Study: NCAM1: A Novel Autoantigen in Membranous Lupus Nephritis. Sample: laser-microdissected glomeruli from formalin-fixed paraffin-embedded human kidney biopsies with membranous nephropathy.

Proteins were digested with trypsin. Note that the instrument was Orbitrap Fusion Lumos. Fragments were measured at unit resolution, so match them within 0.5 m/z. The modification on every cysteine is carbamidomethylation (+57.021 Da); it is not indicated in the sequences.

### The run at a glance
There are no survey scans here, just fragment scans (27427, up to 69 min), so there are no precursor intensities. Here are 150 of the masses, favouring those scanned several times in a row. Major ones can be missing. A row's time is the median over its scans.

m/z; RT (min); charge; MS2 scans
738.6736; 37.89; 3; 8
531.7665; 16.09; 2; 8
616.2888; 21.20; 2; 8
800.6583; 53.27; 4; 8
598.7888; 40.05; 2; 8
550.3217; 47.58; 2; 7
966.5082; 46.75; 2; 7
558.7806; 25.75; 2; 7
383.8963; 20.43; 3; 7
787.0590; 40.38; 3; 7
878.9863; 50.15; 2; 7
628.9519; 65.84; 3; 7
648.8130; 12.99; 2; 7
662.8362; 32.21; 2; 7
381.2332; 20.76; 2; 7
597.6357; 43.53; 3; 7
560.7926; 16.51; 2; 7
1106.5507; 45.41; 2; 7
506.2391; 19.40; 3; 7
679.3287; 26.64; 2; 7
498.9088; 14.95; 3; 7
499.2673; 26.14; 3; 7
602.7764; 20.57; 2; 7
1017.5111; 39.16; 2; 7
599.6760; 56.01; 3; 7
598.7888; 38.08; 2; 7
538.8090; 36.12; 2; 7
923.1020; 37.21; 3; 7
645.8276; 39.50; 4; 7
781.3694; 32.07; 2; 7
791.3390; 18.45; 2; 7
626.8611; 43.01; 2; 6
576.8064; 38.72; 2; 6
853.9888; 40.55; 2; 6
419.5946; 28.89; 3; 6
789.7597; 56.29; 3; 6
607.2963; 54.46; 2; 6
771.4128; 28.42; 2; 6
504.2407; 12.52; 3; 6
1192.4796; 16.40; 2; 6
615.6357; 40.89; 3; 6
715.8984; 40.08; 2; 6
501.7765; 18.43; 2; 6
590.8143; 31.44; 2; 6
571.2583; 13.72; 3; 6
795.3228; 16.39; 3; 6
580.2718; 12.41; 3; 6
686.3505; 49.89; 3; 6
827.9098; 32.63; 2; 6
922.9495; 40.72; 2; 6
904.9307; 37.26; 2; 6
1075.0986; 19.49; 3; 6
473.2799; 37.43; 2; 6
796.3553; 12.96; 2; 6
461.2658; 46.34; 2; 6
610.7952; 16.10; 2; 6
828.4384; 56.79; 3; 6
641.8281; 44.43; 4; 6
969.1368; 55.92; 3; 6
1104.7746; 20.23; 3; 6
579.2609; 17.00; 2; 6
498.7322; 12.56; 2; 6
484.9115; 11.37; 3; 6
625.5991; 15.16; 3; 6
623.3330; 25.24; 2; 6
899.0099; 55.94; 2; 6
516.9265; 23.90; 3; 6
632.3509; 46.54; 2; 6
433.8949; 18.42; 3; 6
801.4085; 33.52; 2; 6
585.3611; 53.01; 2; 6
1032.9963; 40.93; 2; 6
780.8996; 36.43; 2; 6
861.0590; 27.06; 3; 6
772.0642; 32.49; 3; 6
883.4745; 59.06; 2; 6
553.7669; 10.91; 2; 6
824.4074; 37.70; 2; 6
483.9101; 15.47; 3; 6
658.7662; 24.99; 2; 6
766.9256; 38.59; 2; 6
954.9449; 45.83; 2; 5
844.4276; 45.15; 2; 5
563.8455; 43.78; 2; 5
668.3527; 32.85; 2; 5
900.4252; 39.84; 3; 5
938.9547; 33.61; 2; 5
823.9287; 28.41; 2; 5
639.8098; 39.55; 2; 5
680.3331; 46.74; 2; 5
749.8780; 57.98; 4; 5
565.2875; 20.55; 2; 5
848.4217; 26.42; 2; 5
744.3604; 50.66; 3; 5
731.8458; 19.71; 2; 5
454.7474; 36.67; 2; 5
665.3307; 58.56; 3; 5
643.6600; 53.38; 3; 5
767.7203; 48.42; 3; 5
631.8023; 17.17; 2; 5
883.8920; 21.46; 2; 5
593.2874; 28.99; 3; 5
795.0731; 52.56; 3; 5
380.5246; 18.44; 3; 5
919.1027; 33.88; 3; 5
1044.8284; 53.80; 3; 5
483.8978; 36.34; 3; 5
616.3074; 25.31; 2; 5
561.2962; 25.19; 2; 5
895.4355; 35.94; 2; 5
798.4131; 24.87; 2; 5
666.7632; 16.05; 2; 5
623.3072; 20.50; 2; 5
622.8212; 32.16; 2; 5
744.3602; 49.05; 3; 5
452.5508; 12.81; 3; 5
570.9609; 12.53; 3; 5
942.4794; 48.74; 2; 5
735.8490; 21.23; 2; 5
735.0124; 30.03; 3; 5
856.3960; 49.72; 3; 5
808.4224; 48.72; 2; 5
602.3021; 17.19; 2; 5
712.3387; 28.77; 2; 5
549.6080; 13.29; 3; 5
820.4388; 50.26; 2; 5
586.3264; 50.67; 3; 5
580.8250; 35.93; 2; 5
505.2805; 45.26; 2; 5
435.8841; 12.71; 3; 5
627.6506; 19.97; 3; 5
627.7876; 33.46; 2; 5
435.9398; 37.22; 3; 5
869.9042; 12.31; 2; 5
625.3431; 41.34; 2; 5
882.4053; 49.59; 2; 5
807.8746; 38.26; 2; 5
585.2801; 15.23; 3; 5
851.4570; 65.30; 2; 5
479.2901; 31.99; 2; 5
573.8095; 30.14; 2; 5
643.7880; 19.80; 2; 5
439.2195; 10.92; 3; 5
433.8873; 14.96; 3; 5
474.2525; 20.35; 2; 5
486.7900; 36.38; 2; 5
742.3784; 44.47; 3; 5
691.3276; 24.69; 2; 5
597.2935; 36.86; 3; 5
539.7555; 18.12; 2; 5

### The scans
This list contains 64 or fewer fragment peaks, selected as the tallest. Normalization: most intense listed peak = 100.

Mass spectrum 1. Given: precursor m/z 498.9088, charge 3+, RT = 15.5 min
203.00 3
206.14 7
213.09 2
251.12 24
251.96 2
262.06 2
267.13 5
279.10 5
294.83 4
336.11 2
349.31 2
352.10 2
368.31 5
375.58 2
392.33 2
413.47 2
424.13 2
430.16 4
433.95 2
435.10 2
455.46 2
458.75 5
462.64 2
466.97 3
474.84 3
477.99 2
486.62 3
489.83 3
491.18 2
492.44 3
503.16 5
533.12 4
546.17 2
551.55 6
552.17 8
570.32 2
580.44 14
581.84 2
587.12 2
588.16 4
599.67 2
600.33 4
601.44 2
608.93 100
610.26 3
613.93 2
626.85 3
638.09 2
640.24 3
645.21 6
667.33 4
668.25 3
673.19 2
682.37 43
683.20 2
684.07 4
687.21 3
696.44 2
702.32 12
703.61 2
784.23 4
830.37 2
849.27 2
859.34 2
Peptide candidates:
1) MFGGPGTASRPSSSR - 0.99
Protein: Vimentin (VIM, P08670)
Fragment assignments: a2 (251.12), b2 (279.10), y3 (349.31), y9^2 (474.84), y11^2 (552.17), y12^2 (580.44), y13^2 (608.93), y14^2 (682.37)

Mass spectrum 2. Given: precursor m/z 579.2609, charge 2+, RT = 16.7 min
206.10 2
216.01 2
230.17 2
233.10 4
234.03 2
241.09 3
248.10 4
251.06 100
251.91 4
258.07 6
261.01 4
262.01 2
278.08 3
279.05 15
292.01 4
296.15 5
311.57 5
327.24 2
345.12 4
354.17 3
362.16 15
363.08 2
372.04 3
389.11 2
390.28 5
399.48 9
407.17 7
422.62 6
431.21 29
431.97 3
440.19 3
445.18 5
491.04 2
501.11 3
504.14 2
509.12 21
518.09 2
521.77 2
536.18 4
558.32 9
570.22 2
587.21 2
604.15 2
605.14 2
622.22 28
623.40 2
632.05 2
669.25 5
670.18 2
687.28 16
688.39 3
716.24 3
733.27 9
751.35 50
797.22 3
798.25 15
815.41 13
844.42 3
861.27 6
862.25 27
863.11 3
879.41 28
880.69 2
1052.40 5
Peptide candidates:
1) DYQELM[+15.9949]NTK - 0.99
Protein: Keratin, type II cytoskeletal 1 (KRT1, P04264) (or a close relative), a common contaminant
Fragment assignments: y2-H2O (230.17), y2 (248.10), a2 (251.06), b2-H2O (261.01), b2 (279.05), y3-NH3 (345.12), y3 (362.16), y3 M+1 (363.08), b3-H2O (389.11), b3 (407.17), y7-H2O^2 (431.21), y7^2 (440.19), y4 (509.12), b4 (536.18), y5 (622.22), y5 M+1 (623.40), y6-H2O (733.27), y6 (751.35), y7 (879.41)

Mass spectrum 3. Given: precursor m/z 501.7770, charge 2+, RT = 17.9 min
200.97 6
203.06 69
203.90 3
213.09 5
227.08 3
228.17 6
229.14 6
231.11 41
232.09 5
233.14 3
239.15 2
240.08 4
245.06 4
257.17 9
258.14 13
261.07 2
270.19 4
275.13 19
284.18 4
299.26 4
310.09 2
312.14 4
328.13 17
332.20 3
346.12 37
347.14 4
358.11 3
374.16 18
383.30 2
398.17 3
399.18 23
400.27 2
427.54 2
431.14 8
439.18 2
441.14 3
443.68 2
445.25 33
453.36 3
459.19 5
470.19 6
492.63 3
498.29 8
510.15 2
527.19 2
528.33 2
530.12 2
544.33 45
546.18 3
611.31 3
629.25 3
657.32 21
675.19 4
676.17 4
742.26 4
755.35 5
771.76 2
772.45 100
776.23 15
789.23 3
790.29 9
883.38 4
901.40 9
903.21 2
Peptide candidates:
1) TEDIVAVQK - 0.99
Protein: Neprilysin (MME, P08473)
Fragment assignments: a2 (203.06), b2-H2O (213.09), b2 (231.11), y2-H2O (257.17), y2-NH3 (258.14), y2 (275.13), b3-H2O (328.13), b3 (346.12), y3 (374.16), a4 (431.14), b4-H2O (441.14), y4 (445.25), b4 (459.19), y5 (544.33), b6-H2O (611.31), b6 (629.25), y6 (657.32), y7 (772.45), y8-H2O (883.38), y8 (901.40)

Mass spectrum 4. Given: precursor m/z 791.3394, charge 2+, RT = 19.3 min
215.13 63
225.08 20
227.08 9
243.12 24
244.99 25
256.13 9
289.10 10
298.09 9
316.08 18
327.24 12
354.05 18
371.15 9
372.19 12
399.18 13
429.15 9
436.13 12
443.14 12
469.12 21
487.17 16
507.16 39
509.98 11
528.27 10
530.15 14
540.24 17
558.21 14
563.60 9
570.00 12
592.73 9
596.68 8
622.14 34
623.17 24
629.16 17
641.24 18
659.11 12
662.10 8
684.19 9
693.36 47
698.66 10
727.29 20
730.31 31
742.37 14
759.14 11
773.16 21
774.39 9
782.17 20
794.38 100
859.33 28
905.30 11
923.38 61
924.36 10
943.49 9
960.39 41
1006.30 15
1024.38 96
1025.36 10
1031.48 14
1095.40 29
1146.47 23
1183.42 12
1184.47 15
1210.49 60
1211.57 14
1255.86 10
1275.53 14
Peptide candidates:
1) ELEDATETADAM[+15.9949]NR - 0.99
Protein: Myosin-9 (MYH9, P35579)
Fragment assignments: a2 (215.13), b2-H2O (225.08), b2 (243.12), y2 (289.10), b3 (372.19), y3 (436.13), b4-H2O (469.12), b4 (487.17), y4 (507.16), a5 (530.15), b5-H2O (540.24), b5 (558.21), y5 (622.14), b6-H2O (641.24), y6 (693.36), y7 (794.38), y8 (923.38), y8 M+1 (924.36), b9 (960.39), y9 (1024.38), y9 M+1 (1025.36), y10 (1095.40), b11 (1146.47), y11 (1210.49), y11 M+1 (1211.57), b12-H2O (1275.53)

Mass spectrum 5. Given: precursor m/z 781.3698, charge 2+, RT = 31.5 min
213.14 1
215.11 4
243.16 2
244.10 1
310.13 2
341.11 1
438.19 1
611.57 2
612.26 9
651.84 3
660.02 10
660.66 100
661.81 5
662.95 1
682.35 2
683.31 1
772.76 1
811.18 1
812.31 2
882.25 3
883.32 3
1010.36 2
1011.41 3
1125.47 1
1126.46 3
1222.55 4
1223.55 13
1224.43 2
Peptide candidates:
1) ELPPDQAEYCIAR - 0.90
Protein: Alpha-actinin-4 (ACTN4, O43707) (or a close relative)
Fragment assignments: a2 (215.11), b2 (243.16), y10^2 (612.26), y11^2 (660.66), y5 (682.35), y5 M+1 (683.31), y10 (1222.55)

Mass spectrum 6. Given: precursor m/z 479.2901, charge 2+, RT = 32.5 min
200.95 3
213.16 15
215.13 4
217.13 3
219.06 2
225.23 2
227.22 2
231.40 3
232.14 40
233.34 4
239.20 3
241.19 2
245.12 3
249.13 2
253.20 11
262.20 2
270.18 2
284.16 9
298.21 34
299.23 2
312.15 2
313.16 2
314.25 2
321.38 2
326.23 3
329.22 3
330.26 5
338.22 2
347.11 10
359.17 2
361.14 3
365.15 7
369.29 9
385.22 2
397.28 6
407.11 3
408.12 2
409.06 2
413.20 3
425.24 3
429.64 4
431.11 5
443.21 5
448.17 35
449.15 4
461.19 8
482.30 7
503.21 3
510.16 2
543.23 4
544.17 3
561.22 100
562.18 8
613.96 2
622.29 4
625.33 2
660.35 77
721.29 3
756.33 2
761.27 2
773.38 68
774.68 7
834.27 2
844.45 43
Peptide candidates:
1) IALVITDGR - 0.99
Protein: Collagen alpha-1(VI) chain (COL6A1, P12109)
Fragment assignments: y2-NH3 (215.13), y2 (232.14), a3 (270.18), b3 (298.21), y3-H2O (329.22), y3 (347.11), a4 (369.29), b4 (397.28), y4-NH3 (431.11), y4 (448.17), y4 M+1 (449.15), a5 (482.30), y5-H2O (543.23), y5 (561.22), y5 M+1 (562.18), y6 (660.35), y7 (773.38), y8 (844.45)

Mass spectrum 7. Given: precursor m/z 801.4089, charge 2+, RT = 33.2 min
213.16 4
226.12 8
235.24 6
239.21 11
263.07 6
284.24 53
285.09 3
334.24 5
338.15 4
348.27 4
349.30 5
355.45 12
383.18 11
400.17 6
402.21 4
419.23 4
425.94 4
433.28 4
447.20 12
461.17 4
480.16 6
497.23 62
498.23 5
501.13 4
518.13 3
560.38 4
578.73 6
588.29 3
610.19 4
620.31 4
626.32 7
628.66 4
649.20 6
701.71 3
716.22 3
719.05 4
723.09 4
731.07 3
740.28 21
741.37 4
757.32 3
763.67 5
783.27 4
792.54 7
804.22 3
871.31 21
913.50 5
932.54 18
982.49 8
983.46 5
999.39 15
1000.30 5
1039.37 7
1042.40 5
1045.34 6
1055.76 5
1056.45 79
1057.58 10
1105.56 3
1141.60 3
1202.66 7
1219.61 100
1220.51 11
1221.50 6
Peptide candidates:
1) VALVYGQMNEPPGAR - 0.99
Protein: ATP synthase F(1) complex subunit beta, mitochondrial (ATP5F1B, P06576)
Fragment assignments: b3 (284.24), b4 (383.18), y4 (400.17), y5-NH3 (480.16), y5 (497.23), y5 M+1 (498.23), y11^2 (610.19), y6 (626.32), y7 (740.28), y7 M+1 (741.37), y8 (871.31), y9 (999.39), y9 M+1 (1000.30), y10-NH3 (1039.37), y10 (1056.45), y10 M+1 (1057.58), b10 (1105.56), y11 (1219.61), y11 M+1 (1220.51)

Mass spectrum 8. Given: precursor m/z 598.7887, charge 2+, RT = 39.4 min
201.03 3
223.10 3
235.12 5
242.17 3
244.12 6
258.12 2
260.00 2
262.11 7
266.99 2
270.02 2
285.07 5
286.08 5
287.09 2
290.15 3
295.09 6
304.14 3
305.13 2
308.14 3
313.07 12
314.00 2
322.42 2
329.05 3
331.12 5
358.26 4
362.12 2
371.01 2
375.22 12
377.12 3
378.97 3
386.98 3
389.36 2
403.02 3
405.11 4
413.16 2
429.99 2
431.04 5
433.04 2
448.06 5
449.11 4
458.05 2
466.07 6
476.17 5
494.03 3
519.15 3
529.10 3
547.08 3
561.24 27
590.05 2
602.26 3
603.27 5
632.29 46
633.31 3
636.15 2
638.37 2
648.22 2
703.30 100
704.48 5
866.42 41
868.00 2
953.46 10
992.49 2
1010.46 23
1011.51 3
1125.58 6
Peptide candidates:
1) ADGSYAAWLSR - 0.99
Protein: Complement C4-B (C4B, P0C0L5) (or a close relative)
Fragment assignments: y2 (262.11), b4-H2O (313.07), b4 (331.12), y3-NH3 (358.26), y3 (375.22), b5-H2O (476.17), y4 (561.24), y5 (632.29), y5 M+1 (633.31), b7 (636.15), y6 (703.30), y6 M+1 (704.48), y7 (866.42), y8 (953.46), y9-H2O (992.49), y9 (1010.46), y9 M+1 (1011.51), y10 (1125.58)

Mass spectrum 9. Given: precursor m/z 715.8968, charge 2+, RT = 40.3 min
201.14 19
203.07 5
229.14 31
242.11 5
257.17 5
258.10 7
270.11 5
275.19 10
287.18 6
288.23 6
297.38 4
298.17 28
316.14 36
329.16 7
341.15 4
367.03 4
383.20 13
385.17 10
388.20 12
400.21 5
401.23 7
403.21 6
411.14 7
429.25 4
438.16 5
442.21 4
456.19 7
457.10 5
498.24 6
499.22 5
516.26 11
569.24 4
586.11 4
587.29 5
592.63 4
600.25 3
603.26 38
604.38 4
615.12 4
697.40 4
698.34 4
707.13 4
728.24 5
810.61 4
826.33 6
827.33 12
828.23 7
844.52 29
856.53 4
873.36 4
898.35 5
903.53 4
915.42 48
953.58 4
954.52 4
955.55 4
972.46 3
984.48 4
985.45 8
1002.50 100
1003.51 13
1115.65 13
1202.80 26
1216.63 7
Peptide candidates:
1) IDSLSAQLSQLQK - 0.99
Protein: Prelamin-A/C (LMNA, P02545)
Fragment assignments: a2 (201.14), b2 (229.14), y2-H2O (257.17), y2-NH3 (258.10), y2 (275.19), a3 (288.23), b3-H2O (298.17), b3 (316.14), y3 (388.20), a4 (401.23), b4-H2O (411.14), b4 (429.25), b5 or y4 (516.26), b6-H2O (569.24), b6 (587.29), y5 (603.26), y5 M+1 (604.38), b7-H2O (697.40), y7 (844.52), y8 or b9 (915.42), y9-H2O (984.48), y9-NH3 (985.45), y9 (1002.50), y9 M+1 (1003.51), y10 (1115.65), y11 (1202.80)

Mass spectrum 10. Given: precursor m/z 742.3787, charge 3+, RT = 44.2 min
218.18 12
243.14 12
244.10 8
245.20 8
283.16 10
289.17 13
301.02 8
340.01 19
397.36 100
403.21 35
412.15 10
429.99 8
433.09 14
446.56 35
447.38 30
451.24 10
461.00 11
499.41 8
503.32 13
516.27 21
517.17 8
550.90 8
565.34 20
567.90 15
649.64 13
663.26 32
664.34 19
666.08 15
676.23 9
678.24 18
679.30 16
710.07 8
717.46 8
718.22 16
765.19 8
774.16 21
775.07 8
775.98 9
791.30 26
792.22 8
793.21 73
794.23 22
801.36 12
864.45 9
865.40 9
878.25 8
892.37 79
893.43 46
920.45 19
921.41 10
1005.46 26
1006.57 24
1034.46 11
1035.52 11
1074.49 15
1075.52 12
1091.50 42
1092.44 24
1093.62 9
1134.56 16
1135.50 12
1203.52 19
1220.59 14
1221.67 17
Peptide candidates:
1) LGEHNIEVLEGNEQFINAAK - 0.99
Protein: Serine protease 1 (PRSS1, P07477) (or a close relative)
Fragment assignments: y2 (218.18), y3 (289.17), b7^2 (397.36), y4 (403.21), b8^2 (446.56), b9^2 (503.32), y5 (516.27), y5 M+1 (517.17), b10^2 (567.90), y6 (663.26), y7 (791.30), y7 M+1 (792.22), b7 (793.21), b7 M+1 (794.23), a8 (864.45), b8 (892.37), b8 M+1 (893.43), y8 (920.45), y8 M+1 (921.41), b9 (1005.46), y9 (1034.46), y10-NH3 (1074.49), y10-NH3 M+1 (1075.52), y10 (1091.50), y10 M+1 (1092.44), b10 (1134.56), b10 M+1 (1135.50), y11-NH3 (1203.52), y11 (1220.59)

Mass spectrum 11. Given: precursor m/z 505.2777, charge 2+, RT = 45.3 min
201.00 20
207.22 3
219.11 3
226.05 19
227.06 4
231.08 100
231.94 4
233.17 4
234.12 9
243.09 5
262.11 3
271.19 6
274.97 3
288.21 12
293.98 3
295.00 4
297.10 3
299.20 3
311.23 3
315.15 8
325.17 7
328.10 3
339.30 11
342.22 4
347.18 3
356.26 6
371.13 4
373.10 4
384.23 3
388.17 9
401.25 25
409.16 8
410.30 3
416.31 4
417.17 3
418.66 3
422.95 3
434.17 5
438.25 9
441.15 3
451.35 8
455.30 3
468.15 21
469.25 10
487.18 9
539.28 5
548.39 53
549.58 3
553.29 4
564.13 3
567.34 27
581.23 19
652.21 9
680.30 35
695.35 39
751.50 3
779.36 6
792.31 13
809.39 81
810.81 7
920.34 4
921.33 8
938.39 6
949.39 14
Peptide candidates:
1) AENFFILR - 0.99
Protein: Actin-related protein 2/3 complex subunit 4 (ARPC4, P59998)
Fragment assignments: b2 (201.00), y2-NH3 (271.19), y2 (288.21), b3-H2O (297.10), b3 (315.15), y3-NH3 (384.23), y3 (401.25), a4 (434.17), y4 (548.39), y4 M+1 (549.58), a5 (581.23), y5 (695.35), y6-NH3 (792.31), y6 (809.39), y7 (938.39)

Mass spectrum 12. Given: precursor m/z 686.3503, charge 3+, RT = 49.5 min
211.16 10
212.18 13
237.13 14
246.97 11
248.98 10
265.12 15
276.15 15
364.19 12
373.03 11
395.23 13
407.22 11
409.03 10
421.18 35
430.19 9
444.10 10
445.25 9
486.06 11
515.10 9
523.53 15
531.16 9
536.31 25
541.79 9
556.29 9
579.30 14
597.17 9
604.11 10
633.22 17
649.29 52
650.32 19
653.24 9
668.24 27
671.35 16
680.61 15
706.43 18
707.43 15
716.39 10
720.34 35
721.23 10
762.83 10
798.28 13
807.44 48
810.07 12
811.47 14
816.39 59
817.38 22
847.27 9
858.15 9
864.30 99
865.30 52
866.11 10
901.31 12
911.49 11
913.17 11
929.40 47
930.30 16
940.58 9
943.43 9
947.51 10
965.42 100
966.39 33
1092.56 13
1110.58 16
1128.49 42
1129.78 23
Peptide candidates:
1) M[+15.9949]KPLDGSALYTGSALDFVR - 0.99
Protein: Collagen alpha-3(VI) chain (COL6A3, P12111)
Fragment assignments: y3^2 (211.16), b2 (276.15), b3 or b7^2 (373.03), y3 (421.18), y4 (536.31), b11^2 (597.17), y5 (649.29), y5 M+1 (650.32), parent-H2O^3 (680.61), y6 (720.34), y6 M+1 (721.23), b8-H2O (798.28), y7 (807.44), b8 (816.39), b8 M+1 (817.38), y8 (864.30), y8 M+1 (865.30), b9 (929.40), b9 M+1 (930.30), y9 (965.42), y9 M+1 (966.39), b10 (1092.56), y10 (1128.49)

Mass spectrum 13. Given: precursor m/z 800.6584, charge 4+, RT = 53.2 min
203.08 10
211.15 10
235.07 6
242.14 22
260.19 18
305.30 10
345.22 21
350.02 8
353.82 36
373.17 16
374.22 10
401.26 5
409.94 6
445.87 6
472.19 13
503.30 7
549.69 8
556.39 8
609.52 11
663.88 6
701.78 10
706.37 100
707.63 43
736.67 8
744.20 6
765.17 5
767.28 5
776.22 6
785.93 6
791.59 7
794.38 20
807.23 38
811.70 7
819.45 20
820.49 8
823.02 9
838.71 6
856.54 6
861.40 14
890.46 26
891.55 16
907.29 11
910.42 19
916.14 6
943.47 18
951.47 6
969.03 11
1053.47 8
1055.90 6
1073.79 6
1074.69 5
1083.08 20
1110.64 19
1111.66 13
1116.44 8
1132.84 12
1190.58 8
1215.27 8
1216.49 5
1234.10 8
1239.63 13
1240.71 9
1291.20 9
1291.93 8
Peptide candidates:
1) TTGIVM[+15.9949]DSGDGVTHTVPIYEGYALPHAILR - 0.99
Protein: Actin, cytoplasmic 2 (ACTG1, P63261) (or a close relative)
Fragment assignments: b2 (203.08), b3-H2O (242.14), b3 (260.19), y5^2 (305.30), y6^2 (353.82), b4 (373.17), y3 (401.26), y8^2 (445.87), b5 or y4 (472.19), y12^2 (701.78), y6 (706.37), b16^2 (794.38), y14^2 (807.23), y7 (819.45), y7 M+1 (820.49), y23^3 (823.02), y15^2 (856.54), y8 (890.46), y8 M+1 (891.55), y16^2 (907.29), y25^3 or b26^3 (910.42), y26^3 (943.47), y9 (1053.47), y10 (1110.64), y10 M+1 (1111.66), y22^2 (1190.58), y23^2 (1234.10), y11 (1239.63), y11 M+1 (1240.71), y24^2 (1291.20)

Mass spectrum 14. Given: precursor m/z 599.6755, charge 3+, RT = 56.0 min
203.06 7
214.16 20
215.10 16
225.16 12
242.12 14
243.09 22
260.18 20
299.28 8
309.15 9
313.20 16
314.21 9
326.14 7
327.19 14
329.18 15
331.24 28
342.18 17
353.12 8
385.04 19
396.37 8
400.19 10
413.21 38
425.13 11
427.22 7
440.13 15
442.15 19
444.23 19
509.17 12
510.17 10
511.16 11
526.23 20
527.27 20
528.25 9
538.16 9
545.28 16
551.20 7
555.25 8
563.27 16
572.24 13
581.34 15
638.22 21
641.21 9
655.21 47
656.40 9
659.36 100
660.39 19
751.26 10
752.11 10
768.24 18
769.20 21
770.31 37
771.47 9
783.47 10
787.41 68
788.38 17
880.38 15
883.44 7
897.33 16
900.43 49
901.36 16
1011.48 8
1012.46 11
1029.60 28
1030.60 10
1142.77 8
Peptide candidates:
1) NVQALEIELQSQLALK - 0.99
Protein: Keratin, type I cytoskeletal 10 (KRT10, P13645) (or a close relative), a common contaminant
Fragment assignments: b2 (214.16), y2-H2O (242.12), y2-NH3 (243.09), y2 (260.18), y3-H2O (313.20), y3 (331.24), b3 (342.18), b4 (413.21), y4-NH3 (427.22), y4 (444.23), b5 (526.23), y5 (572.24), b6-NH3 (638.22), b6 (655.21), b6 M+1 (656.40), y6 (659.36), y6 M+1 (660.39), y7-NH3 (770.31), y7-NH3 M+1 (771.47), y7 (787.41), y7 M+1 (788.38), y8-NH3 (883.44), b8 (897.33), y8 (900.43), y8 M+1 (901.36), y9 (1029.60), y9 M+1 (1030.60), y10 (1142.77)

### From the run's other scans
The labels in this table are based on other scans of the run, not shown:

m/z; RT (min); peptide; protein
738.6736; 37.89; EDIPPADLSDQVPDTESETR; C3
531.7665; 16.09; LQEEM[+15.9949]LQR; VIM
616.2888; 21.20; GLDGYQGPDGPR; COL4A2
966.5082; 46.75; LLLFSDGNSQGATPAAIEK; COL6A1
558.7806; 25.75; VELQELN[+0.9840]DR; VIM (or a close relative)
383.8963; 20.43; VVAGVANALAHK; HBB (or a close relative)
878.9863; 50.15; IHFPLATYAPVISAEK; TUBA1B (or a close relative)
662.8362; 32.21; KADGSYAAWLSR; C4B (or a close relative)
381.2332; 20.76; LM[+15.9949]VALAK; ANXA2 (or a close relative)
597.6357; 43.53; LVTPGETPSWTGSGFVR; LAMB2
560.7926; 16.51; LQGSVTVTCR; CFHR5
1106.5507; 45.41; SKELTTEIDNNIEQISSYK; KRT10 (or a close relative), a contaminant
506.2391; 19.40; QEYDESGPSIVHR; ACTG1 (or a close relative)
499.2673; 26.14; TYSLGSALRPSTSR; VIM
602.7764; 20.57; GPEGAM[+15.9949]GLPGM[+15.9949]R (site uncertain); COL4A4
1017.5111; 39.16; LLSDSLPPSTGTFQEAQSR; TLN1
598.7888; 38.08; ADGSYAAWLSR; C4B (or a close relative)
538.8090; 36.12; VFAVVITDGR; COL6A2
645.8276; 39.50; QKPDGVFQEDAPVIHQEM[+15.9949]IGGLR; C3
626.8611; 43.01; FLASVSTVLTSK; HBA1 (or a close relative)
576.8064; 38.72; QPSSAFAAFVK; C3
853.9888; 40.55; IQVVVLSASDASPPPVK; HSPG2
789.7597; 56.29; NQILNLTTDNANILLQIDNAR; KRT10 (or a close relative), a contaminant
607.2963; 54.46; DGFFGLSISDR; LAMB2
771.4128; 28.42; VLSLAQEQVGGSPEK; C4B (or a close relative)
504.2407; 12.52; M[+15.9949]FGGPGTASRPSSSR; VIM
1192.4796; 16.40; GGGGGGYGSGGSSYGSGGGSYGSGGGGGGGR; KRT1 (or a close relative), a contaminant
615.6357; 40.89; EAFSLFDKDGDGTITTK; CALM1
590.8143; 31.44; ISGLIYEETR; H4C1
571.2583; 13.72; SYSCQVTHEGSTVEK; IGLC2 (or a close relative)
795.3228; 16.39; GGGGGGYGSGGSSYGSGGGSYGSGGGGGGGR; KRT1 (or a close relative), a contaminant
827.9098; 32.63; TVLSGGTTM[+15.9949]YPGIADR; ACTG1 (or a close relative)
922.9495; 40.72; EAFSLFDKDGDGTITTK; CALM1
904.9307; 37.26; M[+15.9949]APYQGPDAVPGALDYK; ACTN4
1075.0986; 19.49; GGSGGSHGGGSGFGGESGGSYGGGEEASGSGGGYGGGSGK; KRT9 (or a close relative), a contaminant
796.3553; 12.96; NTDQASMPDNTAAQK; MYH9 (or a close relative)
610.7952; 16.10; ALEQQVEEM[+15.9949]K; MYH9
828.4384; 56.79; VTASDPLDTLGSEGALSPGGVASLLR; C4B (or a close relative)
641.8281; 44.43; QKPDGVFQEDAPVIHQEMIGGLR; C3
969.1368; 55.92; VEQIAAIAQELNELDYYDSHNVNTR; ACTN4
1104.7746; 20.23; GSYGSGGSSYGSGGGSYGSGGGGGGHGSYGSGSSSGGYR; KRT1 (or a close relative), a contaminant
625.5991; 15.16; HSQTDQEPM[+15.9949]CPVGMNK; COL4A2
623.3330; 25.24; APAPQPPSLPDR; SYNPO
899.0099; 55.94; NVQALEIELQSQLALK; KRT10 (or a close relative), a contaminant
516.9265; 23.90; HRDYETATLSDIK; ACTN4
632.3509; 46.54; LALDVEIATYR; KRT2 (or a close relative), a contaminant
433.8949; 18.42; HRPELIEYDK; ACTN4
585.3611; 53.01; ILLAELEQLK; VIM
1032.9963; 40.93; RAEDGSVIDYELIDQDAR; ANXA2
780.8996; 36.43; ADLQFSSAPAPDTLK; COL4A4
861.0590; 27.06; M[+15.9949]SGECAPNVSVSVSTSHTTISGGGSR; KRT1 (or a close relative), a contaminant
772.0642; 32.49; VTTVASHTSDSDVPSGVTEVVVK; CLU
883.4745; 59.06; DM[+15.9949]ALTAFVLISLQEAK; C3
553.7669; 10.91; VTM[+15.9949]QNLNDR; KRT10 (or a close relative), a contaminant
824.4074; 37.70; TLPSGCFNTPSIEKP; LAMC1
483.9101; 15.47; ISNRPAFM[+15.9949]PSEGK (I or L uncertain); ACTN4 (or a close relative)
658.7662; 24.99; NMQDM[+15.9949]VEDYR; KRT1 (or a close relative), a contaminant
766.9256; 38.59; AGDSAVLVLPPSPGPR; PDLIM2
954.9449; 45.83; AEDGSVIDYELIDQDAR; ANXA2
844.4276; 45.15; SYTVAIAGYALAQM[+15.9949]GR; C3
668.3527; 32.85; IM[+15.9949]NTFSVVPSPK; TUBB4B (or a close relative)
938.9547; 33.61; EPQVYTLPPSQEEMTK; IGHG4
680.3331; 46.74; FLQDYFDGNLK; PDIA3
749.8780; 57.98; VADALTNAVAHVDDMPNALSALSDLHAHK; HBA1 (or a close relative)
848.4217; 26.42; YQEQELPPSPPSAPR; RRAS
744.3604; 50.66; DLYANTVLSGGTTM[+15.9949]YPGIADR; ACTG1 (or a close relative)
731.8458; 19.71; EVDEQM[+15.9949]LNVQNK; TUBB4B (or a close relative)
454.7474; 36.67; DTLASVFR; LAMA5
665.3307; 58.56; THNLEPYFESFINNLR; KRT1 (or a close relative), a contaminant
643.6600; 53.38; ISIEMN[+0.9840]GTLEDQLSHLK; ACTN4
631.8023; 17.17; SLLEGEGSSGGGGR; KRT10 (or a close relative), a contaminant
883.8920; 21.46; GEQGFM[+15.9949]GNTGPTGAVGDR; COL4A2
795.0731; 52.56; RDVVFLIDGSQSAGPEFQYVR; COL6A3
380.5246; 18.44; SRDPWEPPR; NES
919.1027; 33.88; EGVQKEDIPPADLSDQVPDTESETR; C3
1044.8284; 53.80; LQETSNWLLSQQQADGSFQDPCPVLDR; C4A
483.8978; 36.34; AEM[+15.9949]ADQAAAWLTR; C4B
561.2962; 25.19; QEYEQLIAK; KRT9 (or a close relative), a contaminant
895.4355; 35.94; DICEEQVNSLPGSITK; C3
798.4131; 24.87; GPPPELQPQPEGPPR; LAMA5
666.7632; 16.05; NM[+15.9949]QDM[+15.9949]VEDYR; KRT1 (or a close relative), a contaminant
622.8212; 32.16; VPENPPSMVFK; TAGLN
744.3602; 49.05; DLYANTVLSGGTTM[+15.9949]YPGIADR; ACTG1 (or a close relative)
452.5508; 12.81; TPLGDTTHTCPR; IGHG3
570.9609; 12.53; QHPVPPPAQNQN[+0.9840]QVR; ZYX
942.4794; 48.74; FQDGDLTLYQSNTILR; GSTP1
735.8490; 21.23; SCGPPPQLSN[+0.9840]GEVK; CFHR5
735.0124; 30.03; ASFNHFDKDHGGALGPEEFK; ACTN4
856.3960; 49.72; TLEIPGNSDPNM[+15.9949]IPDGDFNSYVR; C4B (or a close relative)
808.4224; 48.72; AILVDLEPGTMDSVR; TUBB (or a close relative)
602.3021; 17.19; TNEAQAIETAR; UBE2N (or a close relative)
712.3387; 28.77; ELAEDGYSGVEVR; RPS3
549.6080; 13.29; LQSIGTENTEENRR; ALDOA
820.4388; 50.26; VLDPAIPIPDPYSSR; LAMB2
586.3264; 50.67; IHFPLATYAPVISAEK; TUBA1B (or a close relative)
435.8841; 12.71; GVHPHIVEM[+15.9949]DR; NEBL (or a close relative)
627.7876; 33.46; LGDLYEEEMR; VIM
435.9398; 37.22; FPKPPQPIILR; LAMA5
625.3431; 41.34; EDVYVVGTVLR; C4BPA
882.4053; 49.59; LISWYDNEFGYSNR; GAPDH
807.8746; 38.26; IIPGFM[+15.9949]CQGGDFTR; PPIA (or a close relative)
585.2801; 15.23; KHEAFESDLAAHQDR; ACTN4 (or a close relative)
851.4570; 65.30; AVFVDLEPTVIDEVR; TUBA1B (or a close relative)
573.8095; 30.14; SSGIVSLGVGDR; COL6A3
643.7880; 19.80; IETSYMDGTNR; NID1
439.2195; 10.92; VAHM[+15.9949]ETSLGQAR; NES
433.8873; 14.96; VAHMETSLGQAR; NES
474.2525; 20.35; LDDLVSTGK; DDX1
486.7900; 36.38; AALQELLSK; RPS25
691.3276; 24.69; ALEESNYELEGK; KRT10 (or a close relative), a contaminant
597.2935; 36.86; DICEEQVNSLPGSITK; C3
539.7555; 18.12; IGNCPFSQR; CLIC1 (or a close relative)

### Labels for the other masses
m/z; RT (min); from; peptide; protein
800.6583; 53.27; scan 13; TTGIVM[+15.9949]DSGDGVTHTVPIYEGYALPHAILR; ACTG1 (or a close relative)
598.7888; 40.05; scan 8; ADGSYAAWLSR; C4B (or a close relative)
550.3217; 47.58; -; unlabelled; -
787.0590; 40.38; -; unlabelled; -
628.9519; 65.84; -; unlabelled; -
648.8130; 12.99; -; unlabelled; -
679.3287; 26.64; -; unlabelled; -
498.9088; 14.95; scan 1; MFGGPGTASRPSSSR; VIM
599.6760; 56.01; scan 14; NVQALEIELQSQLALK; KRT10 (or a close relative), a contaminant
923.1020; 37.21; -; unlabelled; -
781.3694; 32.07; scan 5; ELPPDQAEYCIAR; ACTN4 (or a close relative)
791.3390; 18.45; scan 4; ELEDATETADAM[+15.9949]NR; MYH9
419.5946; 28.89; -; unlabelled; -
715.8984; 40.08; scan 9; IDSLSAQLSQLQK; LMNA
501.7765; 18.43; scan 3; TEDIVAVQK; MME
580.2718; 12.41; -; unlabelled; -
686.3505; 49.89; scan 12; M[+15.9949]KPLDGSALYTGSALDFVR; COL6A3
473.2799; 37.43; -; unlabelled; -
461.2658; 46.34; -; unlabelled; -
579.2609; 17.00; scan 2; DYQELM[+15.9949]NTK; KRT1 (or a close relative), a contaminant
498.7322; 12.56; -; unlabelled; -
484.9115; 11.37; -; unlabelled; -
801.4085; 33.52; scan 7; VALVYGQMNEPPGAR; ATP5F1B
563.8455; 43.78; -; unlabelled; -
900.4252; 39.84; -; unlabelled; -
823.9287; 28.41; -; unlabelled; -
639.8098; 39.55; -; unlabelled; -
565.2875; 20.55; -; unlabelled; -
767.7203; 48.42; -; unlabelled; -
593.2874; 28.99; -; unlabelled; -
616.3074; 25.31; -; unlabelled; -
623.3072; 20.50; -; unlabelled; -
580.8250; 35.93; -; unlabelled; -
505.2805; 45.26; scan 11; AENFFILR; ARPC4
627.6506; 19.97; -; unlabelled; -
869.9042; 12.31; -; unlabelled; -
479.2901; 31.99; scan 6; IALVITDGR; COL6A1
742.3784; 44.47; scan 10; LGEHNIEVLEGNEQFINAAK; PRSS1 (or a close relative)

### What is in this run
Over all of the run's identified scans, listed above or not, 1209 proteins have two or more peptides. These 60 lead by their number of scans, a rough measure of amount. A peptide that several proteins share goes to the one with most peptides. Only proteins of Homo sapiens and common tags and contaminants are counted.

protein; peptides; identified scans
Myosin-9 (MYH9, P35579); 112; 448
Complement C3 (C3, P01024); 64; 437
Vimentin (VIM, P08670); 52; 389
Actin, cytoplasmic 2 (ACTG1, P63261); 28; 352
Alpha-actinin-4 (ACTN4, O43707); 62; 342
Collagen alpha-3(VI) chain (COL6A3, P12111); 86; 240
Plectin (PLEC, Q15149); 140; 233
Neuroblast differentiation-associated protein AHNAK (AHNAK, Q09666); 137; 227
Talin-1 (TLN1, Q9Y490); 86; 214
Basement membrane-specific heparan sulfate proteoglycan core protein (HSPG2, P98160); 95; 213
Laminin subunit alpha-5 (LAMA5, O15230); 78; 210
Keratin, type II cytoskeletal 1 (KRT1, P04264), a common contaminant; 43; 204
Filamin-A (FLNA, P21333); 86; 202
Complement C4-B (C4B, P0C0L5); 37; 196
Laminin subunit beta-2 (LAMB2, P55268); 58; 172
Spectrin alpha chain, non-erythrocytic 1 (SPTAN1, Q13813); 88; 156
Spectrin beta chain, non-erythrocytic 1 (SPTBN1, Q01082); 84; 156
Nestin (NES, P48681); 54; 150
Keratin, type I cytoskeletal 10 (KRT10, P13645), a common contaminant; 32; 142
Fibronectin (FN1, P02751); 51; 136
Vinculin (VCL, P18206); 47; 130
Hemoglobin subunit beta (HBB, P68871); 13; 125
Keratin, type I cytoskeletal 9 (KRT9, P35527), a common contaminant; 32; 123
Albumin (ALB, P02768); 43; 118
Tubulin beta-4B chain (TUBB4B, P68371); 19; 116
Prelamin-A/C (LMNA, P02545); 39; 114
Laminin subunit gamma-1 (LAMC1, P11047); 43; 113
Cytoplasmic dynein 1 heavy chain 1 (DYNC1H1, Q14204); 73; 98
Agrin (AGRN, O00468); 43; 97
Nidogen-1 (NID1, P14543); 31; 96
Keratin, type II cytoskeletal 2 epidermal (KRT2, P35908), a common contaminant; 33; 95
Tubulin alpha-1B chain (TUBA1B, P68363) (or a close relative); 19; 95
Annexin A2 (ANXA2, P07355); 23; 87
Clathrin heavy chain 1 (CLTC, Q00610); 43; 84
Collagen alpha-1(VI) chain (COL6A1, P12109); 25; 83
Ras GTPase-activating-like protein IQGAP2 (IQGAP2, Q13576); 45; 81
Hemoglobin subunit alpha (HBA1, P69905); 8; 80
Complement factor H (CFH, P08603); 32; 74
Collagen alpha-2(IV) chain (COL4A2, P08572); 13; 68
PDZ and LIM domain protein 2 (PDLIM2, Q96JY6); 16; 65
Heat shock cognate 71 kDa protein (HSPA8, P11142); 24; 63
Complement factor H-related protein 5 (CFHR5, Q9BXR6); 18; 63
Complement C5 (C5, P01031); 37; 62
Tight junction protein 1 (TJP1, Q07157); 34; 61
Gelsolin (GSN, P06396); 20; 61
Immunoglobulin heavy constant gamma 3 (IGHG3, P01860); 16; 61
Apolipoprotein B-100 (APOB, P04114); 52; 59
Glyceraldehyde-3-phosphate dehydrogenase (GAPDH, P04406); 13; 59
Fibrinogen alpha chain (FGA, P02671); 20; 58
Collagen alpha-2(VI) chain (COL6A2, P12110); 18; 58
C4b-binding protein alpha chain (C4BPA, P04003); 21; 55
Myosin-10 (MYH10, P35580); 38; 54
Unconventional myosin-Ic (MYO1C, O00159); 32; 53
Moesin (MSN, P26038); 25; 53
ATP synthase F(1) complex subunit beta, mitochondrial (ATP5F1B, P06576); 20; 53
Ras GTPase-activating-like protein IQGAP1 (IQGAP1, P46940); 34; 52
Annexin A6 (ANXA6, P08133); 26; 52
Trypsin (P00761, Sus scrofa), a common contaminant; 5; 52
Keratin, type I cytoskeletal 14 (KRT14, P02533), a common contaminant; 22; 51
Collagen alpha-1(XVIII) chain (COL18A1, P39060); 17; 50

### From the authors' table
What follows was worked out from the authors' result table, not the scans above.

# Proteins in laser-microdissected glomeruli from human kidney biopsies with membranous nephropathy or membranous lupus nephritis [1-362 of 1450]

Glomeruli were cut by laser capture microdissection from formalin-fixed, paraffin-embedded human kidney biopsies. The patients had primary membranous nephropathy or membranous lupus nephritis, a form of kidney involvement in systemic lupus erythematosus. In both diseases, antibodies bind antigens on the podocyte side of the glomerular basement membrane and form immune deposits. Biopsies from all these patients are pooled here.

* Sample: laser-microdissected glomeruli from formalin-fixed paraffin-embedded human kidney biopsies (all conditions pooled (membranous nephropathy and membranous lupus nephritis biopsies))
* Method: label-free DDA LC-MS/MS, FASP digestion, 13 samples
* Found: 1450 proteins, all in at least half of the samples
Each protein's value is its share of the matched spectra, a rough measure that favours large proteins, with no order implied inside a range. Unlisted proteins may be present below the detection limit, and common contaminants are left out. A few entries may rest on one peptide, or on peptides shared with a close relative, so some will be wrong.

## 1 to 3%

| Symbol | Accession | Name |
| --- | --- | --- |
| ACTB | P60709 | Actin, cytoplasmic 1 |
| ACTN4 | O43707 | Alpha-actinin-4 |
| AHNAK | Q09666 | Neuroblast differentiation-associated protein AHNAK |
| C3 | P01024 | Complement C3 |
| COL6A3 | P12111 | Collagen alpha-3(VI) chain |
| FLNA | P21333 | Filamin-A |
| HBB | P68871 | Hemoglobin subunit beta |
| HSPG2 | P98160 | Basement membrane-specific heparan sulfate proteoglycan core protein |
| LAMA5 | O15230 | Laminin subunit alpha-5 |
| LAMB2 | P55268 | Laminin subunit beta-2 |
| MYH9 | P35579 | Myosin-9 |
| PLEC | Q15149 | Plectin |
| TLN1 | Q9Y490 | Talin-1 |
| VIM | P08670 | Vimentin |

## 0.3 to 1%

| Gene | Accession | Name |
| --- | --- | --- |
| A2M | P01023 | Alpha-2-macroglobulin |
| AGRN | A0A494C0G5 | Agrin |
| ALB | P02768 | Albumin |
| ANXA1 | P04083 | Annexin A1 |
| ANXA2 | P07355 | Annexin A2 |
| ATP5F1B | P06576 | ATP synthase F(1) complex subunit beta, mitochondrial |
| C4A | P0C0L4 | Complement C4-A |
| C5 | P01031 | Complement C5 |
| C9 | P02748 | Complement component C9 |
| CLTC | Q00610 | Clathrin heavy chain 1 |
| COL4A2 | P08572 | Collagen alpha-2(IV) chain |
| COL6A1 | P12109 | Collagen alpha-1(VI) chain |
| DSP | P15924 | Desmoplakin |
| DYNC1H1 | Q14204 | Cytoplasmic dynein 1 heavy chain 1 |
| EHD3 | Q9NZN3 | EH domain-containing protein 3 |
| FGA | P02671 | Fibrinogen alpha chain |
| FN1 | P02751 | Fibronectin |
| GAPDH | P04406 | Glyceraldehyde-3-phosphate dehydrogenase |
| H4C1 | P62805 | Histone H4 |
| HBA1 | P69905 | Hemoglobin subunit alpha |
| HBD | P02042 | Hemoglobin subunit delta |
| HSPA8 | P11142 | Heat shock cognate 71 kDa protein |
| IGHG1 | P01857 | Immunoglobulin heavy constant gamma 1 |
| IGKC | P01834 | Immunoglobulin kappa constant |
| IQGAP2 | Q13576 | Ras GTPase-activating-like protein IQGAP2 |
| LAMC1 | P11047 | Laminin subunit gamma-1 |
| LMNA | P02545 | Prelamin-A/C |
| MSN | P26038 | Moesin |
| MYO1C | O00159 | Unconventional myosin-Ic |
| NES | P48681 | Nestin |
| NID1 | P14543 | Nidogen-1 |
| PDLIM2 | Q96JY6 | PDZ and LIM domain protein 2 |
| SPTAN1 | A0A0D9SF54 | Spectrin alpha chain, non-erythrocytic 1 |
| SPTBN1 | Q01082 | Spectrin beta chain, non-erythrocytic 1 |
| TJP1 | Q07157 | Tight junction protein 1 |
| TUBA1B | P68363 | Tubulin alpha-1B chain |
| TUBB | P07437 | Tubulin beta chain |
| TUBB4B | P68371 | Tubulin beta-4B chain |
| VCL | P18206 | Vinculin |
| VTN | P04004 | Vitronectin |

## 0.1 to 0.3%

| Gene | Accession | Protein |
| --- | --- | --- |
| ACTC1 | P68032 | Actin, alpha cardiac muscle 1 |
| ACTN1 | P12814 | Alpha-actinin-1 |
| ALDOA | P04075 | Fructose-bisphosphate aldolase A |
| ANXA5 | P08758 | Annexin A5 |
| ANXA6 | P08133 | Annexin A6 |
| APOA1 | P02647 | Apolipoprotein A-I |
| APOA4 | P06727 | Apolipoprotein A-IV |
| APOB | P04114 | Apolipoprotein B-100 |
| APOE | P02649 | Apolipoprotein E |
| ARF3/ARF1 | P61204 | ADP-ribosylation factor 3 |
| ARPC2 | O15144 | Actin-related protein 2/3 complex subunit 2 |
| ATP1A1 | P05023 | Sodium/potassium-transporting ATPase subunit alpha-1 |
| ATP5F1A | P25705 | ATP synthase F(1) complex subunit alpha, mitochondrial |
| BCAM | P50895 | Basal cell adhesion molecule |
| C4B | P0C0L5 | Complement C4-B |
| C4BPA | P04003 | C4b-binding protein alpha chain |
| C6 | P13671 | Complement component C6 |
| C7 | P10643 | Complement component C7 |
| CALD1 | E7EX44 | Caldesmon |
| CALM1/CALM2/CALM3 | P0DP23 | Calmodulin-1 |
| CAP1 | Q01518 | Adenylyl cyclase-associated protein 1 |
| CAPN2 | P17655 | Calpain-2 catalytic subunit |
| CAPNS1 | P04632 | Calpain small subunit 1 |
| CAT | P04040 | Catalase |
| CFH | P08603 | Complement factor H |
| CFHR5 | Q9BXR6 | Complement factor H-related protein 5 |
| CFL1 | P23528 | Cofilin-1 |
| CLU | P10909 | Clusterin |
| COL18A1 | P39060 | Collagen alpha-1(XVIII) chain |
| COL4A1 | P02462 | Collagen alpha-1(IV) chain |
| COL4A4 | P53420 | Collagen alpha-4(IV) chain |
| COL6A2 | P12110 | Collagen alpha-2(VI) chain |
| COL7A1 | Q02388 | Collagen alpha-1(VII) chain |
| CSRP1 | P21291 | Cysteine and glycine-rich protein 1 |
| CTSD | P07339 | Cathepsin D |
| CTTN | Q14247 | Src substrate cortactin |
| DPYSL2 | A0A1C7CYX9 | Dihydropyrimidinase-related protein 2 |
| DPYSL3 | Q14195 | Dihydropyrimidinase-related protein 3 |
| EEF1A1/EEF1A1P5 | P68104 | Elongation factor 1-alpha 1 |
| EEF2 | P13639 | Elongation factor 2 |
| EMILIN1 | Q9Y6C2 | EMILIN-1 |
| ENO1 | P06733 | Alpha-enolase |
| FBN1 | P35555 | Fibrillin-1 |
| FERMT2 | Q96AC1 | Fermitin family homolog 2 |
| FGB | P02675 | Fibrinogen beta chain |
| FGG | P02679 | Fibrinogen gamma chain |
| FLNB | O75369 | Filamin-B |
| GANAB | Q14697 | Neutral alpha-glucosidase AB |
| GDI2 | P50395 | Rab GDP dissociation inhibitor beta |
| GSN | P06396 | Gelsolin |
| GSTP1 | P09211 | Glutathione S-transferase P |
| H1-4 | P10412 | Histone H1.4 |
| H2BC11/H2BC17/H2BC3/… | P06899 | Histone H2B type 1-J |
| H2BC12/H2BC12L/H2BC5/… | O60814 | Histone H2B type 1-K |
| HLA-A | P04439 | HLA class I histocompatibility antigen, A alpha chain |
| HNRNPA2B1 | P22626 | Heterogeneous nuclear ribonucleoproteins A2/B1 |
| HNRNPA3 | P51991 | Heterogeneous nuclear ribonucleoprotein A3 |
| HNRNPK | P61978 | Heterogeneous nuclear ribonucleoprotein K |
| HP | P00738 | Haptoglobin |
| HSP90AA1 | P07900 | Heat shock protein HSP 90-alpha |
| HSP90AB1 | P08238 | Heat shock protein HSP 90-beta |
| HSP90B1 | P14625 | Endoplasmin |
| HSPA1A/HSPA1B | P0DMV8 | Heat shock 70 kDa protein 1A |
| HSPA5 | P11021 | Endoplasmic reticulum chaperone BiP |
| HSPB1 | P04792 | Heat shock protein beta-1 |
| IGHA1 | P01876 | Immunoglobulin heavy constant alpha 1 |
| IGHG3 | P01860 | Immunoglobulin heavy constant gamma 3 |
| IGHG4 | P01861 | Immunoglobulin heavy constant gamma 4 |
| IGHM | P01871 | Immunoglobulin heavy constant mu |
| IGLC2/IGLC3 | P0DOY2 | Immunoglobulin lambda constant 2 |
| ILK | Q13418 | Scaffold protein ILK |
| IQGAP1 | P46940 | Ras GTPase-activating-like protein IQGAP1 |
| ITGA1 | P56199 | Integrin alpha-1 |
| ITGA3 | P26006 | Integrin alpha-3 |
| ITGB1 | P05556 | Integrin beta-1 |
| JUP | P14923 | Junction plakoglobin |
| LDHB | P07195 | L-lactate dehydrogenase B chain |
| LGALS1 | P09382 | Galectin-1 |
| LMNB2 | Q03252 | Lamin-B2 |
| MAP4 | P27816 | Microtubule-associated protein 4 |
| MME | P08473 | Neprilysin |
| MVP | Q14764 | Major vault protein |
| MYH10 | P35580 | Myosin-10 |
| MYL12B/MYL12A | O14950 | Myosin regulatory light chain 12B |
| MYL6 | P60660 | Myosin light polypeptide 6 |
| MYLK | Q15746 | Myosin light chain kinase, smooth muscle |
| MYO1B | O43795 | Unconventional myosin-Ib |
| MYOF | Q9NZM1 | Myoferlin |
| NHERF2 | Q15599 | Na(+)/H(+) exchange regulatory cofactor NHE-RF2 |
| NPNT | Q6UXI9 | Nephronectin |
| P4HB | P07237 | Protein disulfide-isomerase |
| PDIA3 | P30101 | Protein disulfide-isomerase A3 |
| PDLIM5 | Q96HC4 | PDZ and LIM domain protein 5 |
| PGK1 | P00558 | Phosphoglycerate kinase 1 |
| PKM | P14618 | Pyruvate kinase PKM |
| PLA2R1 | Q13018 | Secretory phospholipase A2 receptor |
| PLS3 | P13797 | Plastin-3 |
| PPIA | P62937 | Peptidyl-prolyl cis-trans isomerase A |
| PRDX1 | Q06830 | Peroxiredoxin-1 |
| PRDX6 | P30041 | Peroxiredoxin-6 |
| SEPTIN11 | Q9NVA2 | Septin-11 |
| SEPTIN2 | Q15019 | Septin-2 |
| SEPTIN7 | Q16181 | Septin-7 |
| SLC25A5 | P05141 | ADP/ATP translocase 2 |
| SYNPO | Q8N3V7 | Synaptopodin |
| TAGLN | Q01995 | Transgelin |
| TAGLN2 | P37802 | Transgelin-2 |
| TF | P02787 | Serotransferrin |
| TGM2 | P21980 | Protein-glutamine gamma-glutamyltransferase 2 |
| TINAGL1 | Q9GZM7 | Tubulointerstitial nephritis antigen-like |
| TKT | P29401 | Transketolase |
| TNC | P24821 | Tenascin |
| TNS1 | Q9HBL0 | Tensin-1 |
| TPI1 | P60174 | Triosephosphate isomerase |
| TPM3 | A0A087WWU8 | Tropomyosin alpha-3 chain |
| TPM4 | P67936 | Tropomyosin alpha-4 chain |
| TRAJ56 | A0A075B6Z2 | T cell receptor alpha joining 56 |
| UACA | Q9BZF9 | Uveal autoantigen with coiled-coil domains and ankyrin repeats |
| UBA1 | P22314 | Ubiquitin-like modifier-activating enzyme 1 |
| UBB | B4DV12 | Polyubiquitin-B |
| VCP | P55072 | Transitional endoplasmic reticulum ATPase |
| YWHAB | P31946 | 14-3-3 protein beta/alpha |
| YWHAE | P62258 | 14-3-3 protein epsilon |
| YWHAZ | P63104 | 14-3-3 protein zeta/delta |
| ZNF185 | O15231 | Zinc finger protein 185 |

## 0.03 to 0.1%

| Gene | Protein id | Protein |
| --- | --- | --- |
| ACADVL | P49748 | Very long-chain specific acyl-CoA dehydrogenase, mitochondrial |
| ACAT1 | P24752 | Acetyl-CoA acetyltransferase, mitochondrial |
| ACO2 | Q99798 | Aconitate hydratase, mitochondrial |
| ACTR2 | P61160 | Actin-related protein 2 |
| ACTR3 | P61158 | Actin-related protein 3 |
| AHCY | P23526 | Adenosylhomocysteinase |
| AKAP12 | Q02952 | A-kinase anchor protein 12 |
| AKR1A1 | P14550 | Aldo-keto reductase family 1 member A1 |
| ALDH2 | P05091 | Aldehyde dehydrogenase, mitochondrial |
| ALDH7A1 | P49419 | Alpha-aminoadipic semialdehyde dehydrogenase |
| ALDOB | P05062 | Fructose-bisphosphate aldolase B |
| ALDOC | P09972 | Fructose-bisphosphate aldolase C |
| AMBP | P02760 | Protein AMBP |
| ANXA11 | P50995 | Annexin A11 |
| ANXA4 | P09525 | Annexin A4 |
| ANXA7 | P20073 | Annexin A7 |
| AP2A1 | O95782 | AP-2 complex subunit alpha-1 |
| AP2B1 | P63010 | AP-2 complex subunit beta |
| APCS | P02743 | Serum amyloid P-component |
| ARHGDIA | P52565 | Rho GDP-dissociation inhibitor 1 |
| ARPC4 | P59998 | Actin-related protein 2/3 complex subunit 4 |
| ATP1B1 | P05026 | Sodium/potassium-transporting ATPase subunit beta-1 |
| C8B | P07358 | Complement component C8 beta chain |
| C8G | P07360 | Complement component C8 gamma chain |
| CA1 | P00915 | Carbonic anhydrase 1 |
| CA2 | P00918 | Carbonic anhydrase 2 |
| CALR | P27797 | Calreticulin |
| CAND1 | Q86VP6 | Cullin-associated NEDD8-dissociated protein 1 |
| CANX | P27824 | Calnexin |
| CAPZA1 | P52907 | F-actin-capping protein subunit alpha-1 |
| CAPZB | B1AK87 | Capping protein (Actin filament) muscle Z-line, beta, isoform CRA_a |
| CBR1 | P16152 | Carbonyl reductase [NADPH] 1 |
| CCT2 | P78371 | T-complex protein 1 subunit beta |
| CCT3 | P49368 | T-complex protein 1 subunit gamma |
| CCT8 | P50990 | T-complex protein 1 subunit theta |
| CFHR1 | Q03591 | Complement factor H-related protein 1 |
| CFHR2 | P36980 | Complement factor H-related protein 2 |
| CKAP4 | Q07065 | Cytoskeleton-associated protein 4 |
| CLIC1 | O00299 | Chloride intracellular channel protein 1 |
| CLIC5 | Q9NZA1 | Chloride intracellular channel protein 5 |
| CNDP2 | Q96KP4 | Cytosolic non-specific dipeptidase |
| CNN3 | Q15417 | Calponin-3 |
| COL4A3 | Q01955 | Collagen alpha-3(IV) chain |
| CRIP2 | P52943 | Cysteine-rich protein 2 |
| CYB5R3 | P00387 | NADH-cytochrome b5 reductase 3 |
| DBNL | Q9UJU6 | Drebrin-like protein |
| DCTN2 | Q13561 | Dynactin subunit 2 |
| DDX1 | Q92499 | ATP-dependent RNA helicase DDX1 |
| DDX17 | Q92841 | Probable ATP-dependent RNA helicase DDX17 |
| DSTN | P60981 | Destrin |
| DYSF | O75923 | Dysferlin |
| EEF1D | P29692 | Elongation factor 1-delta |
| EEF1G | P26641 | Elongation factor 1-gamma |
| EHD4 | Q9H223 | EH domain-containing protein 4 |
| EIF4A1 | P60842 | Eukaryotic initiation factor 4A-I |
| EIF4A2 | Q14240 | Eukaryotic initiation factor 4A-II |
| ENPEP | Q07075 | Glutamyl aminopeptidase |
| EPHX1 | P07099 | Epoxide hydrolase 1 |
| ESYT1 | Q9BSJ8 | Extended synaptotagmin-1 |
| EZR | P15311 | Ezrin |
| FBLN1 | P23142 | Fibulin-1 |
| FHL1 | Q13642 | Four and a half LIM domains protein 1 |
| FHL2 | Q14192 | Four and a half LIM domains protein 2 |
| FSCN1 | Q16658 | Fascin |
| FTH1 | P02794 | Ferritin heavy chain |
| GLUD1/GLUD2 | P00367 | Glutamate dehydrogenase 1, mitochondrial |
| GNAI2 | P04899 | Guanine nucleotide-binding protein G(i) subunit alpha-2 |
| GNB1 | P62873 | Guanine nucleotide-binding protein G(I)/G(S)/G(T) subunit beta-1 |
| GPI | P06744 | Glucose-6-phosphate isomerase |
| H1-5 | P16401 | Histone H1.5 |
| HADHA | P40939 | Trifunctional enzyme subunit alpha, mitochondrial |
| HADHB | P55084 | Trifunctional enzyme subunit beta, mitochondrial |
| HK1 | P19367 | Hexokinase-1 |
| HLA-B | P01889 | HLA class I histocompatibility antigen, B alpha chain |
| HMGB1 | P09429 | High mobility group protein B1 |
| HNRNPA1/HNRNPA1L2 | P09651 | Heterogeneous nuclear ribonucleoprotein A1 |
| HNRNPC | B4DSU6 | Heterogeneous nuclear ribonucleoproteins C1/C2 |
| HNRNPD | Q14103 | Heterogeneous nuclear ribonucleoprotein D0 |
| HNRNPM | P52272 | Heterogeneous nuclear ribonucleoprotein M |
| HNRNPU | A0A1W2PP34 | Heterogeneous nuclear ribonucleoprotein U |
| HSD17B4 | P51659 | Peroxisomal multifunctional enzyme type 2 |
| HSPA12A | O43301 | Heat shock 70 kDa protein 12A |
| HSPA9 | P38646 | Stress-70 protein, mitochondrial |
| HSPD1 | P10809 | 60 kDa heat shock protein, mitochondrial |
| IDH2 | P48735 | Isocitrate dehydrogenase [NADP], mitochondrial |
| IGHG2 | P01859 | Immunoglobulin heavy constant gamma 2 |
| IGKV3-20 | P01619 | Immunoglobulin kappa variable 3-20 |
| ILF3 | Q12906 | Interleukin enhancer-binding factor 3 |
| INF2 | Q27J81 | Inverted formin-2 |
| ITGAV | P06756 | Integrin alpha-V |
| KIF5B | P33176 | Kinesin-1 heavy chain |
| LAP3 | P28838 | Cytosol aminopeptidase |
| LASP1 | Q14847 | LIM and SH3 domain protein 1 |
| LDHA | P00338 | L-lactate dehydrogenase A chain |
| LMO7 | E9PMS6 | LIM domain only protein 7 |
| LPP | Q93052 | Lipoma-preferred partner |
| MACF1 | Q9UPN3 | Microtubule-actin cross-linking factor 1, isoforms 1/2/3/4/5 |
| MACROH2A1 | O75367 | Core histone macro-H2A.1 |
| MAP1B | P46821 | Microtubule-associated protein 1B |
| MAPK1 | P28482 | Mitogen-activated protein kinase 1 |
| MAPRE1 | Q15691 | Microtubule-associated protein RP/EB family member 1 |
| MDH1 | P40925 | Malate dehydrogenase, cytoplasmic |
| MDH2 | P40926 | Malate dehydrogenase, mitochondrial |
| MPRIP | Q6WCQ1 | Myosin phosphatase Rho-interacting protein |
| MYO1D | O94832 | Unconventional myosin-Id |
| MYO1E | Q12965 | Unconventional myosin-Ie |
| NCL | P19338 | Nucleolin |
| NEBL | O76041 | Nebulette |
| NHERF1 | O14745 | Na(+)/H(+) exchange regulatory cofactor NHE-RF1 |
| NID2 | Q14112 | Nidogen-2 |
| NPHS2 | Q9NP85 | Podocin |
| NUCB1 | Q02818 | Nucleobindin-1 |
| NUMA1 | Q14980 | Nuclear mitotic apparatus protein 1 |
| PALLD | Q8WX93 | Palladin |
| PARK7 | Q99497 | Parkinson disease protein 7 |
| PARVA | Q9NVD7 | Alpha-parvin |
| PCBP1 | Q15365 | Poly(rC)-binding protein 1 |
| PDCD6IP | Q8WUM4 | Programmed cell death 6-interacting protein |
| PDIA6 | Q15084 | Protein disulfide-isomerase A6 |
| PDLIM1 | O00151 | PDZ and LIM domain protein 1 |
| PEBP1 | P30086 | Phosphatidylethanolamine-binding protein 1 |
| PFN1 | P07737 | Profilin-1 |
| PGAM1 | P18669 | Phosphoglycerate mutase 1 |
| PGD | P52209 | 6-phosphogluconate dehydrogenase, decarboxylating |
| PGM2 | Q96G03 | Phosphopentomutase |
| PHB1 | P35232 | Prohibitin 1 |
| PHB2 | Q99623 | Prohibitin-2 |
| PLG | P00747 | Plasminogen |
| PODXL | O00592 | Podocalyxin |
| PPIB | P23284 | Peptidyl-prolyl cis-trans isomerase B |
| PRDX2 | P32119 | Peroxiredoxin-2 |
| PRKCSH | P14314 | Glucosidase 2 subunit beta |
| PSME1 | Q06323 | Proteasome activator complex subunit 1 |
| RAB11B | Q15907 | Ras-related protein Rab-11B |
| RAB1B | Q9H0U4 | Ras-related protein Rab-1B |
| RAB5C | P51148 | Ras-related protein Rab-5C |
| RAB7A | P51149 | Ras-related protein Rab-7a |
| RAC1 | P63000 | Ras-related C3 botulinum toxin substrate 1 |
| RAN | P62826 | GTP-binding nuclear protein Ran |
| RNH1 | P13489 | Ribonuclease inhibitor |
| RPL13 | P26373 | Large ribosomal subunit protein eL13 |
| RPL6 | Q02878 | Large ribosomal subunit protein eL6 |
| RPN1 | P04843 | Dolichyl-diphosphooligosaccharide--protein glycosyltransferase subunit 1 |
| RPS18 | P62269 | Small ribosomal subunit protein uS13 |
| RPS3 | P23396 | Small ribosomal subunit protein uS3 |
| RPS8 | P62241 | Small ribosomal subunit protein eS8 |
| RPSA | P08865 | Small ribosomal subunit protein uS2 |
| RRAS | P10301 | Ras-related protein R-Ras |
| RRBP1 | Q9P2E9 | Ribosome-binding protein 1 |
| RSU1 | Q15404 | Ras suppressor protein 1 |
| RTN4 | Q9NQC3 | Reticulon-4 |
| S100A8 | P05109 | Protein S100-A8 |
| S100A9 | P06702 | Protein S100-A9 |
| SELENBP1 | Q13228 | Methanethiol oxidase |
| SEPTIN9 | Q9UHD8 | Septin-9 |
| SERPINA1 | A0A0G2JRN3 | Alpha-1-antitrypsin |
| SERPINA3 | P01011 | Alpha-1-antichymotrypsin |
| SERPINC1 | P01008 | Antithrombin-III |
| SERPINH1 | P50454 | Serpin H1 |
| SFPQ | P23246 | Splicing factor, proline- and glutamine-rich |
| STAT1 | P42224 | Signal transducer and activator of transcription 1-alpha/beta |
| STOM | P27105 | Stomatin |
| TGFB1I1 | O43294 | Transforming growth factor beta-1-induced transcript 1 protein |
| TGFBI | Q15582 | Transforming growth factor-beta-induced protein ig-h3 |
| TMOD3 | Q9NYL9 | Tropomodulin-3 |
| TNKS1BP1 | Q9C0C2 | 182 kDa tankyrase-1-binding protein |
| TNS2 | Q63HR2 | Tensin-2 |
| TNS3 | Q68CZ2 | Tensin-3 |
| TPD52L2 | O43399 | Tumor protein D54 |
| TPM1 | A0A494BZZ2 | Tropomyosin alpha-1 chain |
| TPM2 | P07951 | Tropomyosin beta chain |
| TPPP3 | Q9BW30 | Tubulin polymerization-promoting protein family member 3 |
| TUBB2A | Q13885 | Tubulin beta-2A chain |
| TUFM | P49411 | Elongation factor Tu, mitochondrial |
| UTRN | P46939 | Utrophin |
| VAT1 | Q99536 | Synaptic vesicle membrane protein VAT-1 homolog |
| VDAC1 | P21796 | Non-selective voltage-gated ion channel VDAC1 |
| VPS35 | Q96QK1 | Vacuolar protein sorting-associated protein 35 |
| WDR1 | O75083 | WD repeat-containing protein 1 |
| XRCC6 | P12956 | X-ray repair cross-complementing protein 6 |
| YWHAG | P61981 | 14-3-3 protein gamma |
| YWHAQ | P27348 | 14-3-3 protein theta |
| ZYX | Q15942 | Zyxin |

The most abundant proteins include the podocyte cytoskeletal proteins myosin-9, alpha-actinin-4 and nestin, and the basement membrane components laminin alpha-5, beta-2 and gamma-1, perlecan, agrin, nidogen-1 and type IV collagen, as expected for glomeruli. Complement C3, C4 and C5 and immunoglobulin G and kappa chains also rank high, in keeping with the immune deposits of membranous disease. Hemoglobin, albumin and fibrinogen come from blood held in the glomerular capillaries.